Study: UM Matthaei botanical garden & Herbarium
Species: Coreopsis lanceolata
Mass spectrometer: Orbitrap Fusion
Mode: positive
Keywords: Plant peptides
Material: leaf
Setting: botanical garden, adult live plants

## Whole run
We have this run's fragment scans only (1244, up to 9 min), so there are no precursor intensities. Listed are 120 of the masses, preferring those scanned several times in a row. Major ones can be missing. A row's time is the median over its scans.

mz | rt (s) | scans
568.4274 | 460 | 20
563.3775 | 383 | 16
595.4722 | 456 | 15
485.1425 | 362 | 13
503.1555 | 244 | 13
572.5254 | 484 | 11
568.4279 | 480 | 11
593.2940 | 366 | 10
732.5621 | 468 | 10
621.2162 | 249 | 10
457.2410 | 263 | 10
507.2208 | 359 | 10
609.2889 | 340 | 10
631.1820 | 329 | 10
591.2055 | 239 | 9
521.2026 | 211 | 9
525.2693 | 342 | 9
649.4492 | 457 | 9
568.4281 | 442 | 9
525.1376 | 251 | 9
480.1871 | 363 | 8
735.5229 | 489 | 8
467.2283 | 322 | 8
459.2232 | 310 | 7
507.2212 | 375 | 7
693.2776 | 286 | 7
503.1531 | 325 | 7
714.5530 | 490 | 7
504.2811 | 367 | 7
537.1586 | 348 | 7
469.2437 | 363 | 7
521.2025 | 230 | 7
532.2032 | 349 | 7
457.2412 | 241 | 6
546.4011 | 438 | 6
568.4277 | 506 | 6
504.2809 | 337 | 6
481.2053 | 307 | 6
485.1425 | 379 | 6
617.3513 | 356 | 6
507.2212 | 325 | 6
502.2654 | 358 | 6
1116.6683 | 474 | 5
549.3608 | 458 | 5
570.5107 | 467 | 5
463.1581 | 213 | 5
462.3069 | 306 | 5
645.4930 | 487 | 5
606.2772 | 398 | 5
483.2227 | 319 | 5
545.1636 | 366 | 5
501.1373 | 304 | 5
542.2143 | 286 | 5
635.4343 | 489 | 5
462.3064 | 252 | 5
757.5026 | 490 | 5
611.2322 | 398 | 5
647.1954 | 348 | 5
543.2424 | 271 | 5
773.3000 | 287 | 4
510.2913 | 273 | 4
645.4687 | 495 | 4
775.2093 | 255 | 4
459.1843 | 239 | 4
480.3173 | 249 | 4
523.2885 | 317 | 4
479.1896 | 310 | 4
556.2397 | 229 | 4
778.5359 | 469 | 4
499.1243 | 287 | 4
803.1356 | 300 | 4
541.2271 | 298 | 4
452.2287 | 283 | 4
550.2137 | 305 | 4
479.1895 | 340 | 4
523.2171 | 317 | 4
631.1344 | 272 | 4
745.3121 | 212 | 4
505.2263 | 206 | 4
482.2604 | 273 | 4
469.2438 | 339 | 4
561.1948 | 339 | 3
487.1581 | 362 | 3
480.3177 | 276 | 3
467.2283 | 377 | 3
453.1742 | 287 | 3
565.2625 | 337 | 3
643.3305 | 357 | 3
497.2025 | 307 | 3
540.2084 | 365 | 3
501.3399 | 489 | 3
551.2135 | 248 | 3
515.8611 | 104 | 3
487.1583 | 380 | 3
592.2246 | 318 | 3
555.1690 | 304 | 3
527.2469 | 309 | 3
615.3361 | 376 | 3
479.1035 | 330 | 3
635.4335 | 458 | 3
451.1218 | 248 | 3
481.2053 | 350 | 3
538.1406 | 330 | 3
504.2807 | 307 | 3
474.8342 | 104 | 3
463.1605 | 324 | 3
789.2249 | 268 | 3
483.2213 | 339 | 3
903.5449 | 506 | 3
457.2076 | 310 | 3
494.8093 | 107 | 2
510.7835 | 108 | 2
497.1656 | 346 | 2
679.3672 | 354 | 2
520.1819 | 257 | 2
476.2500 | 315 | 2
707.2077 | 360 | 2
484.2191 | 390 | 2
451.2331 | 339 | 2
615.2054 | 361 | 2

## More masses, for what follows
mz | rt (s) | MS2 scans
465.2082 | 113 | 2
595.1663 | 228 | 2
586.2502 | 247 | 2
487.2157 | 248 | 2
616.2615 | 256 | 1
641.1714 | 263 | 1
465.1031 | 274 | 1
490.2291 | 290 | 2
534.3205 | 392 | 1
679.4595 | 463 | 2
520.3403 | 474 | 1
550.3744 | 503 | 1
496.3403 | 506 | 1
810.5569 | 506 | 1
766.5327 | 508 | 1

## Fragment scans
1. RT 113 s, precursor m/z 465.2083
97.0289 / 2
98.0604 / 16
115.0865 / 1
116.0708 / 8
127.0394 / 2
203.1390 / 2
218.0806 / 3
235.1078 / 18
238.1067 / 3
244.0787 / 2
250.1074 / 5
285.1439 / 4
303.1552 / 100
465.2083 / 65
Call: Neutral losses: C6H10O5 to 303.1552. [M+H]+ of C19H32N2O11; a weak lead is COC1=C(NC(CCC(N)=O)COC2OC(CO)C(O)C(O)C2O)CC(O)(CO)CC1=O or something close to it. Confidence 0.51.
Candidates for C19H32N2O11 [M+H]+, with the chance of each: COC1=C(NC(CCC(N)=O)COC2OC(CO)C(O)C(O)C2O)CC(O)(CO)CC1=O 38%; COC1=C(NC(CCC(N)=O)COC2C(CO)OC(O)C(O)C2O)CC(O)(CO)CC1=O 18%; COC1=C(NC(CO)CCC(N)=O)CC(CO)(OC2C(CO)OC(O)C(O)C2O)CC1=O 3%; not listed 41%

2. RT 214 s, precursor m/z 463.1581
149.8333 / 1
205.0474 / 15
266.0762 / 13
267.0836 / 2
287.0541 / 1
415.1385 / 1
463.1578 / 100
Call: Assigned ions: 415.1385 C20H24NaO8+, 267.0836 C11H16NaO6+, 205.0474 C9H10NaO4+. [M+Na]+ of C21H28O10; best candidate, uncertain: COc1cc(C(O)C(CO)Oc2c(OC)cc(C(O)C(O)CO)cc2OC)ccc1O. Confidence 0.61.
Candidates for C21H28O10 [M+Na]+, with the chance of each: COc1cc(C(O)C(CO)Oc2c(OC)cc(C(O)C(O)CO)cc2OC)ccc1O 61%; not listed 39%

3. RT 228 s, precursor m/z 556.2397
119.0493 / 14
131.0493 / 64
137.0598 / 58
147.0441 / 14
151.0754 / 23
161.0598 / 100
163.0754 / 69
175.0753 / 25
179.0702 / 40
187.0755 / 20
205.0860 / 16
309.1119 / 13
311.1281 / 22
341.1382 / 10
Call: [M+NH4]+ of C26H34O12; a weak lead is COc1cc(C(OC2OC(CO)C(O)C(O)C2O)C(CO)Oc2ccc(C=CCO)cc2OC)ccc1O or something close to it. Confidence 0.53.

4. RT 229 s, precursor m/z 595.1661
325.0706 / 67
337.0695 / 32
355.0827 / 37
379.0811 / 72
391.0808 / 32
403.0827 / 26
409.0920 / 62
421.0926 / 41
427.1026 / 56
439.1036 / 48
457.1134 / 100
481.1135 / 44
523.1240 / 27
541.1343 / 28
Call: [M+H]+ of Vicenin 2 (C27H30O15); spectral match. O=c1cc(-c2ccc(O)cc2)oc2c(C3OC(CO)C(O)C(O)C3O)c(O)c(C3OC(CO)C(O)C(O)C3O)c(O)c12

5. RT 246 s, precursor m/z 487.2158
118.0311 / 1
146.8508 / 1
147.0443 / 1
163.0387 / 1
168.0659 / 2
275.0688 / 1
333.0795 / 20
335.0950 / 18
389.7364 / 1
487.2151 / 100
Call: [M+Na]+ of C21H36O11; a weak lead is C=CC(C)(CCC=C(C)CO)OC1OC(COC2OCC(O)C(O)C2O)C(O)C(O)C1O or something close to it. Confidence 0.51.
Candidates for C21H36O11 [M+Na]+, with the chance of each: C=CC(C)(CCC=C(C)CO)OC1OC(COC2OCC(O)C(O)C2O)C(O)C(O)C1O 17%; not listed 83%

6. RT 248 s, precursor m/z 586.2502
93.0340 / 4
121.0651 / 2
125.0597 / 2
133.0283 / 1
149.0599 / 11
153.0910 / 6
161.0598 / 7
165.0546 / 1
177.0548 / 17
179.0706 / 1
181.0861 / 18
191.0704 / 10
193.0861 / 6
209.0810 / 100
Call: Assigned ions: 209.0810 C11H13O4+, 181.0861 C10H13O3+, 177.0548 C10H9O3+, 149.0599 C9H9O2+. [M+NH4]+ of C27H36O13; a weak lead is Citrusin B, COc1cc(C(O)C(CO)Oc2c(OC)cc(C=CCO)cc2OC)ccc1OC1OC(CO)C(O)C(O)C1O or something close to it. Confidence 0.52.
Candidates for C27H36O13 [M+NH4]+, with the chance of each: Citrusin B, COc1cc(C(O)C(CO)Oc2c(OC)cc(C=CCO)cc2OC)ccc1OC1OC(CO)C(O)C(O)C1O 30%; Guaiacylglycerol beta-sinapyl ether 7-O-glucoside, COc1cc(C(OC2OC(CO)C(O)C(O)C2O)C(CO)Oc2c(OC)cc(C=CCO)cc2OC)ccc1O 11%; COc1cc(C(O)C(CO)Oc2c(OC)cc(C=CCOC3OC(CO)C(O)C(O)C3O)cc2OC)ccc1O 3%; not listed 56%

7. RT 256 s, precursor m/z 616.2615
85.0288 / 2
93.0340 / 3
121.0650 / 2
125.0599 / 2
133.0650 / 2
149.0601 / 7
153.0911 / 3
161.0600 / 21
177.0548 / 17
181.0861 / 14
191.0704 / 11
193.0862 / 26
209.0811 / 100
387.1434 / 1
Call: Fragment formulas: 209.0811 C11H13O4+, 193.0862 C11H13O3+, 161.0600 C10H9O2+. [M+NH4]+ of C28H38O14; a weak lead is COc1cc(C=CCO)cc(OC)c1OC(CO)C(O)c1cc(OC)c(OC2OC(CO)C(O)C(O)C2O)c(OC)c1 or something close to it. Confidence 0.52. Likely class: Lignan glycosides.
Candidates for C28H38O14 [M+NH4]+, with the chance of each: COc1cc(C=CCO)cc(OC)c1OC(CO)C(O)c1cc(OC)c(OC2OC(CO)C(O)C(O)C2O)c(OC)c1 11%; COc1cc(C(O)C(COC2OC(CO)C(O)C(O)C2O)Oc2c(OC)cc(C=CCO)cc2OC)cc(OC)c1O 9%; COc1cc(C(O)C(CO)Oc2c(OC)cc(C=CCOC3OC(CO)C(O)C(O)C3O)cc2OC)cc(OC)c1O 4%; COc1cc(C(O)C(COC2C(O)OC(CO)C(O)C2O)Oc2c(OC)cc(C=CCO)cc2OC)cc(OC)c1O 3%; not listed 73%

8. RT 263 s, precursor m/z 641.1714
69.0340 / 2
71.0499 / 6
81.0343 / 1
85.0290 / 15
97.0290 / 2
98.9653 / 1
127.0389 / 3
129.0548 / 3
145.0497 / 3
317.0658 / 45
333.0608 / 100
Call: Neutral losses: C12H20O10 to 317.0658. Likely RH-Mpap, COc1cc(O)c2c(=O)c(OC3OC(CO)C(O)C(O)C3OC3OC(CO)C(O)C(O)C3O)c(-c3ccc(O)c(O)c3)oc2c1 or a close isomer (C28H32O17, [M+H]+). Confidence 0.82. Likely class: Flavonoids.

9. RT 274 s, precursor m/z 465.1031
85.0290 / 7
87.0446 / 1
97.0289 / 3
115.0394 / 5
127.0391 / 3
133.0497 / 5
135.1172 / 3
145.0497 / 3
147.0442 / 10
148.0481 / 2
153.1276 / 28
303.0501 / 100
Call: Formula C21H20O12, ion [M+H]+. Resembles Hyperoside (O=c1c(OC2OC(CO)C(O)C(O)C2O)c(-c2ccc(O)c(O)c2)oc2cc(O)cc(O)c12) but not peak for peak; possibly an isomer. Could also be Isoquercitroside (O=c1c(OC2OC(C(O)CO)C(O)C2O)c(-c2ccc(O)c(O)c2)oc2cc(O)cc(O)c12).

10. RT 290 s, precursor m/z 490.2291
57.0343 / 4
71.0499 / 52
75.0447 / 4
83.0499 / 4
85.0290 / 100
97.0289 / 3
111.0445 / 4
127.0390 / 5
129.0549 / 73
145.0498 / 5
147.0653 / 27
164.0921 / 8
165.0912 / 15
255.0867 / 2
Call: [M+NH4]+ of C22H32O11; a weak lead is Eugenol rutinoside, C=CCc1ccc(OC2OC(COC3OC(C)C(O)C(O)C3O)C(O)C(O)C2O)c(OC)c1 or something close to it. Confidence 0.52.
Candidates for C22H32O11 [M+NH4]+, with the chance of each: Eugenol rutinoside, C=CCc1ccc(OC2OC(COC3OC(C)C(O)C(O)C3O)C(O)C(O)C2O)c(OC)c1 35%; not listed 65%

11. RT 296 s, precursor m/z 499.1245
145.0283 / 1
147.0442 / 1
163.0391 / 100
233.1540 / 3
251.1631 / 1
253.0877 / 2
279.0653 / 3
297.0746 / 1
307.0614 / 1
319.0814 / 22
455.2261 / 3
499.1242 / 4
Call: [M+H-H2O]+ of C25H24O12: Isochlorogenic acid A, O=C(C=Cc1ccc(O)c(O)c1)OC1CC(O)(C(=O)O)CC(OC(=O)C=Cc2ccc(O)c(O)c2)C1O, or an isomer much like it. Confidence 0.92.
Candidates, with the chance of each: Isochlorogenic acid A, O=C(C=Cc1ccc(O)c(O)c1)OC1CC(O)(C(=O)O)CC(OC(=O)C=Cc2ccc(O)c(O)c2)C1O as [M+H-H2O]+ 39%; 3,4-di-O-caffeoylquinic acid, O=C(C=Cc1ccc(O)c(O)c1)OC1CC(O)(C(=O)O)CC(O)C1OC(=O)C=Cc1ccc(O)c(O)c1 as [M+H-H2O]+ 6%; Cynarin, O=C(C=Cc1ccc(O)c(O)c1)OC1CC(OC(=O)C=Cc2ccc(O)c(O)c2)(C(=O)O)CC(O)C1O as [M+H-H2O]+ 6%; 3,4-Dicaffeoyl-1,5-quinolactone, O=C(C=Cc1ccc(O)c(O)c1)OC1CC2(O)CC(OC2=O)C1OC(=O)C=Cc1ccc(O)c(O)c1 as [M+H]+ 5%; not listed 44%

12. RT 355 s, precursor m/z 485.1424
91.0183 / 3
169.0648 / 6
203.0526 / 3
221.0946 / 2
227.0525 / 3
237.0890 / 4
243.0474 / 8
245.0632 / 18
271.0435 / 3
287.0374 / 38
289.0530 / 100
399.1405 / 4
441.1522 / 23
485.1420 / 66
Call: Ion C23H26NaO10+, likely [M+Na]+ of C23H26O10; structure open. Confidence 0.99.
Candidates for C23H26O10 [M+Na]+, with the chance of each: CC#CC#CC#CC=CC=CC(CCO)OC1OC(COC(=O)CC(=O)O)C(O)C(O)C1O (in silico) 13%; not listed 87%

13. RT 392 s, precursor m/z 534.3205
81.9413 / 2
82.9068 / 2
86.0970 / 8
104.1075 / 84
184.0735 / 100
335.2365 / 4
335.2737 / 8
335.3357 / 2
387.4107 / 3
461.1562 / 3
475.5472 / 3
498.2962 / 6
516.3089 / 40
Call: Probably PC 18:2, C26H48NO8P, as [M+H]+. Confidence 0.87.

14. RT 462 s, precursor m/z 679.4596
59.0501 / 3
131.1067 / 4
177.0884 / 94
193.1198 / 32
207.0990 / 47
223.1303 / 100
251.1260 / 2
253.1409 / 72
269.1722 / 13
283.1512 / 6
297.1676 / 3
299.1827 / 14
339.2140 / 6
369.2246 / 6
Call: Likely PPG (11), CC(O)COC(C)COC(C)COC(C)COC(C)COC(C)COC(C)COC(C)COC(C)COC(C)COC(C)CO (C33H68O12, [M+Na]+). Another ion of the same compound would help confirm this. Confidence 0.75.

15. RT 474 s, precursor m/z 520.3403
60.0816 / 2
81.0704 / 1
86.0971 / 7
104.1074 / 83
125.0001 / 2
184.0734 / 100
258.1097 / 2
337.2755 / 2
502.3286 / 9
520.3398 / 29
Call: Fragment formulas: 184.0734 C5H15NO4P+, 104.1074 C5H14NO+. Fragments are those of a lysophosphatidylcholine. Mass fits LPC 18:2, C26H50NO7P, as [M+H]+.

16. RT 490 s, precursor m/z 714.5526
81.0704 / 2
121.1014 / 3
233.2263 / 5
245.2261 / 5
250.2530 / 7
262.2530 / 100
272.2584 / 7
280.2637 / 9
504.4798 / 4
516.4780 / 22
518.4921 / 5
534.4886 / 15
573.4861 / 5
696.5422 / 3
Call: Neutral losses: C6H12O6 to 534.4886. Tentatively the lipid HexCer 34:2;O3 (C40H75NO9, [M+H]+). Confidence 0.63.

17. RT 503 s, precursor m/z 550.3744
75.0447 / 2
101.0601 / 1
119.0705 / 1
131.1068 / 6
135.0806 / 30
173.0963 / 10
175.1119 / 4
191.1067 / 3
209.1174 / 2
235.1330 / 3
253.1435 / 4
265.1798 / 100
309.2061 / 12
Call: [M+NH4]+ of C31H48O7; best candidate, uncertain: CCCCOCCOCC(O)COc1ccc(C(C)(C)c2ccc(OCC(O)COCCCC)cc2)cc1. Confidence 0.65. Likely class: Benzene and substituted derivatives.
Candidates for C31H48O7 [M+NH4]+, with the chance of each: CCCCOCCOCC(O)COc1ccc(C(C)(C)c2ccc(OCC(O)COCCCC)cc2)cc1 65%; CC(C)COCCOCC(O)COc1ccc(C(C)(C)c2ccc(OCC(O)COCC(C)C)cc2)cc1 (in silico) 3%; not listed 32%

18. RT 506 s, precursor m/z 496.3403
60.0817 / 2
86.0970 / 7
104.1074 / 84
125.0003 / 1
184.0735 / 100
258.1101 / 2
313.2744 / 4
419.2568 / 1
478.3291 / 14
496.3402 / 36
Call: Lipid: LPC 16:0 (C24H50NO7P, [M+H]+). Branching and the place of the chain on the backbone are not determined.

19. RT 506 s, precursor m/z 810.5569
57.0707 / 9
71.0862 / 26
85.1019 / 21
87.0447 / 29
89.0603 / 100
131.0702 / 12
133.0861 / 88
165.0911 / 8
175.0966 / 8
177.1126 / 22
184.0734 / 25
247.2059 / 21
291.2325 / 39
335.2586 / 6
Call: Assigned product ions: 291.2325 C19H31O2+, 133.0861 C6H13O3+, 89.0603 C4H9O2+. [M+NH4]+ of C41H76O14; a weak lead is CCCCCCCCCc1ccc(OCCOCCOCCOCCOCCOCCOCCOCCOCCOCCOCCOCCOCCO)cc1 or something close to it. Confidence 0.52.
Candidates for C41H76O14 [M+NH4]+, with the chance of each: CCCCCCCCCc1ccc(OCCOCCOCCOCCOCCOCCOCCOCCOCCOCCOCCOCCOCCO)cc1 23%; CCCCCCC(C)(C)c1ccc(OCCOCCOCCOCCOCCOCCOCCOCCOCCOCCOCCOCCOCCO)cc1 5%; CCC(C)CCC(CC)c1ccc(OCCOCCOCCOCCOCCOCCOCCOCCOCCOCCOCCOCCOCCO)cc1 5%; CCCCCC(C)(CC)c1ccc(OCCOCCOCCOCCOCCOCCOCCOCCOCCOCCOCCOCCOCCO)cc1 3%; not listed 64%

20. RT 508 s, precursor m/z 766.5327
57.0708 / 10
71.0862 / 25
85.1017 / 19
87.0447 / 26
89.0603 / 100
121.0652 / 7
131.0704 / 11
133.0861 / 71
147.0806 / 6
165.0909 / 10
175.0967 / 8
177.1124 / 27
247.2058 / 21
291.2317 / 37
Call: Assigned ions: 291.2317 C19H31O2+, 133.0861 C6H13O3+, 89.0603 C4H9O2+. [M+NH4]+ of C39H72O13; a weak lead is CCCCCCCCCc1ccc(OCCOCCOCCOCCOCCOCCOCCOCCOCCOCCOCCOCCO)cc1 or something close to it. Confidence 0.52.
Candidates for C39H72O13 [M+NH4]+, with the chance of each: CCCCCCCCCc1ccc(OCCOCCOCCOCCOCCOCCOCCOCCOCCOCCOCCOCCO)cc1 33%; CCCCCCC(C)(C)c1ccc(OCCOCCOCCOCCOCCOCCOCCOCCOCCOCCOCCOCCO)cc1 4%; not listed 63%

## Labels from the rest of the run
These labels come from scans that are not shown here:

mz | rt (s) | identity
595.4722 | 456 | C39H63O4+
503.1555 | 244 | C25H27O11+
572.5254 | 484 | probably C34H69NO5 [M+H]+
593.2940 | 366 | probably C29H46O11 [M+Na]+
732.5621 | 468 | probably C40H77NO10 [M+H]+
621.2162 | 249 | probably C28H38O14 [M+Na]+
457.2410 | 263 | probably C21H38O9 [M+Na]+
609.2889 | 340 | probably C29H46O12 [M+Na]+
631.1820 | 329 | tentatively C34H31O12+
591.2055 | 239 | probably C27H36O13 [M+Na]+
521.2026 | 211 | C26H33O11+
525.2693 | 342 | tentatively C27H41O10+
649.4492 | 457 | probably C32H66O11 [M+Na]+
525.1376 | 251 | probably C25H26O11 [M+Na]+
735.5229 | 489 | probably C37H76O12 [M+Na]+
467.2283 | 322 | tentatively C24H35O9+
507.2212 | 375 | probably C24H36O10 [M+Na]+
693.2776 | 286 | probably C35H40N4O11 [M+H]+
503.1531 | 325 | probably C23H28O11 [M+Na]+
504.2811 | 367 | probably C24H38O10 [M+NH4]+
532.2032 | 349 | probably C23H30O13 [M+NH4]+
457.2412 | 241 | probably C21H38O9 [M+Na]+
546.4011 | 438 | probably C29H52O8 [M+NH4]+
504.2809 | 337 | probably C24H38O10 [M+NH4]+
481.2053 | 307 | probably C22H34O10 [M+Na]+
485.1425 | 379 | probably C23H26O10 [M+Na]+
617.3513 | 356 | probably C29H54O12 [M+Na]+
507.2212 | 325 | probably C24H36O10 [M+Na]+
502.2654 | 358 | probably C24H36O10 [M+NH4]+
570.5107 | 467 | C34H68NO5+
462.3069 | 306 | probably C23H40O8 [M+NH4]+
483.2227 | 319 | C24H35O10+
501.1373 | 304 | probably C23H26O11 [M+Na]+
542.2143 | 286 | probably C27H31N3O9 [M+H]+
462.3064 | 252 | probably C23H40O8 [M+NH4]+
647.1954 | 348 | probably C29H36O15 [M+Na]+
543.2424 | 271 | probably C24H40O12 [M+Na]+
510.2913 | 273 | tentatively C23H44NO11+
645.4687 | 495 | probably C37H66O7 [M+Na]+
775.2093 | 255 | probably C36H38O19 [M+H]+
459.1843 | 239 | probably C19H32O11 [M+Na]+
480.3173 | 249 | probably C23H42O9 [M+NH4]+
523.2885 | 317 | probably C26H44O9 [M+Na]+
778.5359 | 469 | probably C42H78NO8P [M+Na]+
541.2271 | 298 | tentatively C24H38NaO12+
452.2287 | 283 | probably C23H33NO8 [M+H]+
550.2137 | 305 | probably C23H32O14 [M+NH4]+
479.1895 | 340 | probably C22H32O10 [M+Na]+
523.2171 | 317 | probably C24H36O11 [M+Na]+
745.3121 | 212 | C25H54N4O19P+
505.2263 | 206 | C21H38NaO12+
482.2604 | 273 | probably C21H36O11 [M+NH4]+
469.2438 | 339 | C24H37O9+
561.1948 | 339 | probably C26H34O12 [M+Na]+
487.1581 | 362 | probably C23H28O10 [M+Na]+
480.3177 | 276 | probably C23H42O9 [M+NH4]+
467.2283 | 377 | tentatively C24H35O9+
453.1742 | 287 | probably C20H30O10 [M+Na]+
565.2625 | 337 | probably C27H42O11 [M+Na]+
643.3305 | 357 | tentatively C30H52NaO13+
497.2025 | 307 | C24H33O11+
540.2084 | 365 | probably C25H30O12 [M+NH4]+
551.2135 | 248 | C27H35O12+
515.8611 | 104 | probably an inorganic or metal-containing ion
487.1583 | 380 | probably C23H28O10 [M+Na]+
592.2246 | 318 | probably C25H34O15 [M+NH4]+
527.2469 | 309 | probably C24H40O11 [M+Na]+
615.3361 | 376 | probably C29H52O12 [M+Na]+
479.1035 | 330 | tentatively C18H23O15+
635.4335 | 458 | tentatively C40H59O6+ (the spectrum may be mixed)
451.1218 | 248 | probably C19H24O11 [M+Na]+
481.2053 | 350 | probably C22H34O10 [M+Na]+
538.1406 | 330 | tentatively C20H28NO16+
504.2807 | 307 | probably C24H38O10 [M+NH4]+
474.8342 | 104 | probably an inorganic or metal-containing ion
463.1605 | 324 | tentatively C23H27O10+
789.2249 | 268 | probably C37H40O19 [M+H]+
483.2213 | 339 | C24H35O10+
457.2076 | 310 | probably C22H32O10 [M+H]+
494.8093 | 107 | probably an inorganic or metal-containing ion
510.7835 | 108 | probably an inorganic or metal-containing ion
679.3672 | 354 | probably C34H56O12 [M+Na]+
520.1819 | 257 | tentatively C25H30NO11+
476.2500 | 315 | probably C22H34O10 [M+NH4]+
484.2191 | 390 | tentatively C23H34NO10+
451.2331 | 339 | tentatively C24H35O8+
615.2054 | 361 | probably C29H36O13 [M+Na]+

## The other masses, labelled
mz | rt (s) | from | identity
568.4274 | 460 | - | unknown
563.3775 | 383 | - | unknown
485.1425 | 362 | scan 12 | probably C23H26O10 [M+Na]+
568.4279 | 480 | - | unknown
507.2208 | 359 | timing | probably [M+Na]+ of the molecule that gives 502.2654 (C24H36O10)
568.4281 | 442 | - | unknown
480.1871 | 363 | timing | probably [M+NH4]+ of the molecule that gives 485.1425 (C23H26O10)
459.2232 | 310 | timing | probably [M+H]+ of the molecule that gives 476.2500 (C22H34O10)
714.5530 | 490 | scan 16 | tentatively HexCer 34:2;O3, C40H75NO9 [M+H]+
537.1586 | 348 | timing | probably [M+Na]+ of the molecule that gives 532.2032 (C23H30O13)
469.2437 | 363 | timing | probably [M+H-H2O]+ of the molecule that gives 504.2811 (C24H38O10)
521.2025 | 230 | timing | probably [M+H-H2O]+ of the molecule that gives 556.2397 (C26H34O12)
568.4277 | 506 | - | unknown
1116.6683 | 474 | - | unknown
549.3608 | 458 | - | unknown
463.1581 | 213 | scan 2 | tentatively COc1cc(C(O)C(CO)Oc2c(OC)cc(C(O)C(O)CO)cc2OC)ccc1O, C21H28O10 [M+Na]+
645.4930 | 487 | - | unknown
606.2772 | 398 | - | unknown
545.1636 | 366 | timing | probably [M+Na]+ of the molecule that gives 540.2084 (C25H30O12)
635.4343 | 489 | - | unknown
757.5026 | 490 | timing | probably [M+2Na-H]+ of the molecule that gives 735.5229 (C37H76O12)
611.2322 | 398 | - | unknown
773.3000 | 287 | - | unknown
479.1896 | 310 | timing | probably [M+Na]+ of the molecule that gives 457.2076 (C22H32O10)
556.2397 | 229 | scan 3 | tentatively COc1cc(C(OC2OC(CO)C(O)C(O)C2O)C(CO)Oc2ccc(C=CCO)cc2OC)ccc1O or an isomer, C26H34O12 [M+NH4]+
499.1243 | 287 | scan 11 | Isochlorogenic acid A or an isomer, C25H24O12 [M+H-H2O]+
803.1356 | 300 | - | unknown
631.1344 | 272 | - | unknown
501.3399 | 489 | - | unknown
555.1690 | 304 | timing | probably [M+Na]+ of the molecule that gives 550.2137 (C23H32O14)
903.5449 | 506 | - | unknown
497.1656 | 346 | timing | probably [M+H-H2O]+ of the molecule that gives 532.2032 (C23H30O13)
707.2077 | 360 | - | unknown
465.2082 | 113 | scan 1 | tentatively COC1=C(NC(CCC(N)=O)COC2OC(CO)C(O)C(O)C2O)CC(O)(CO)CC1=O or an isomer, C19H32N2O11 [M+H]+
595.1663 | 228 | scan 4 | putatively Vicenin 2, C27H30O15 [M+H]+
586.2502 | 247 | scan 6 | tentatively Citrusin B or an isomer, C27H36O13 [M+NH4]+
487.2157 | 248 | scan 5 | tentatively C=CC(C)(CCC=C(C)CO)OC1OC(COC2OCC(O)C(O)C2O)C(O)C(O)C1O or an isomer, C21H36O11 [M+Na]+
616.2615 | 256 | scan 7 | tentatively COc1cc(C=CCO)cc(OC)c1OC(CO)C(O)c1cc(OC)c(OC2OC(CO)C(O)C(O)C2O)c(OC)c1 or an isomer, C28H38O14 [M+NH4]+
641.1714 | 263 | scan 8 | likely RH-Mpap or an isomer, C28H32O17 [M+H]+
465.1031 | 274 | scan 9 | tentatively Hyperoside or an isomer, C21H20O12 [M+H]+
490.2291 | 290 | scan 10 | tentatively Eugenol rutinoside or an isomer, C22H32O11 [M+NH4]+
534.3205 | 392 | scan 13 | likely PC 18:2, C26H48NO8P [M+H]+
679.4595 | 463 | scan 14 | likely PPG (11), C33H68O12 [M+Na]+, usually a lab contaminant
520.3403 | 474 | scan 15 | LPC 18:2, C26H50NO7P [M+H]+
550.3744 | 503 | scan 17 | tentatively CCCCOCCOCC(O)COc1ccc(C(C)(C)c2ccc(OCC(O)COCCCC)cc2)cc1, C31H48O7 [M+NH4]+, usually a lab contaminant
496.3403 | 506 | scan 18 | LPC 16:0, C24H50NO7P [M+H]+
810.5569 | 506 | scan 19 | tentatively CCCCCCCCCc1ccc(OCCOCCOCCOCCOCCOCCOCCOCCOCCOCCOCCOCCOCCO)cc1 or an isomer, C41H76O14 [M+NH4]+, usually a lab contaminant
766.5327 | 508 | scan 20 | tentatively CCCCCCCCCc1ccc(OCCOCCOCCOCCOCCOCCOCCOCCOCCOCCOCCOCCO)cc1 or an isomer, C39H72O13 [M+NH4]+, usually a lab contaminant

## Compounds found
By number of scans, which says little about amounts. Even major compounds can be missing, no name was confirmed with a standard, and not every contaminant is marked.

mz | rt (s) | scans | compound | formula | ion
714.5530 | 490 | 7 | tentatively HexCer 34:2;O3 | C40H75NO9 | [M+H]+
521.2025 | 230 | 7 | tentatively COc1cc(C(OC2OC(CO)C(O)C(O)C2O)C(CO)Oc2ccc(C=CCO)cc2OC)ccc1O or an isomer | C26H34O12 | probably [M+H-H2O]+
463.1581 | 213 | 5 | tentatively COc1cc(C(O)C(CO)Oc2c(OC)cc(C(O)C(O)CO)cc2OC)ccc1O | C21H28O10 | [M+Na]+
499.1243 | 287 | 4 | Isochlorogenic acid A or an isomer | C25H24O12 | [M+H-H2O]+
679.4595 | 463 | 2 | likely PPG (11), usually a lab contaminant | C33H68O12 | [M+Na]+
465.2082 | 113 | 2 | tentatively COC1=C(NC(CCC(N)=O)COC2OC(CO)C(O)C(O)C2O)CC(O)(CO)CC1=O or an isomer | C19H32N2O11 | [M+H]+
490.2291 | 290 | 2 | tentatively Eugenol rutinoside or an isomer | C22H32O11 | [M+NH4]+
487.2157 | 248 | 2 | tentatively C=CC(C)(CCC=C(C)CO)OC1OC(COC2OCC(O)C(O)C2O)C(O)C(O)C1O or an isomer | C21H36O11 | [M+Na]+
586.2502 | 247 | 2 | tentatively Citrusin B or an isomer | C27H36O13 | [M+NH4]+
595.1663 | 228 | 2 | putatively Vicenin 2 | C27H30O15 | [M+H]+
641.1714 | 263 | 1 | likely RH-Mpap or an isomer | C28H32O17 | [M+H]+
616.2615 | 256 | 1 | tentatively COc1cc(C=CCO)cc(OC)c1OC(CO)C(O)c1cc(OC)c(OC2OC(CO)C(O)C(O)C2O)c(OC)c1 or an isomer | C28H38O14 | [M+NH4]+
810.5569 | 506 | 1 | tentatively CCCCCCCCCc1ccc(OCCOCCOCCOCCOCCOCCOCCOCCOCCOCCOCCOCCOCCO)cc1 or an isomer, usually a lab contaminant | C41H76O14 | [M+NH4]+
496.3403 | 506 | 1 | LPC 16:0 | C24H50NO7P | [M+H]+
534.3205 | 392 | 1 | likely PC 18:2 | C26H48NO8P | [M+H]+
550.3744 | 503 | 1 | tentatively CCCCOCCOCC(O)COc1ccc(C(C)(C)c2ccc(OCC(O)COCCCC)cc2)cc1, usually a lab contaminant | C31H48O7 | [M+NH4]+
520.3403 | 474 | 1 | LPC 18:2 | C26H50NO7P | [M+H]+
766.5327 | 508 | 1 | tentatively CCCCCCCCCc1ccc(OCCOCCOCCOCCOCCOCCOCCOCCOCCOCCOCCOCCO)cc1 or an isomer, usually a lab contaminant | C39H72O13 | [M+NH4]+
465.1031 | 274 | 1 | tentatively Hyperoside or an isomer | C21H20O12 | [M+H]+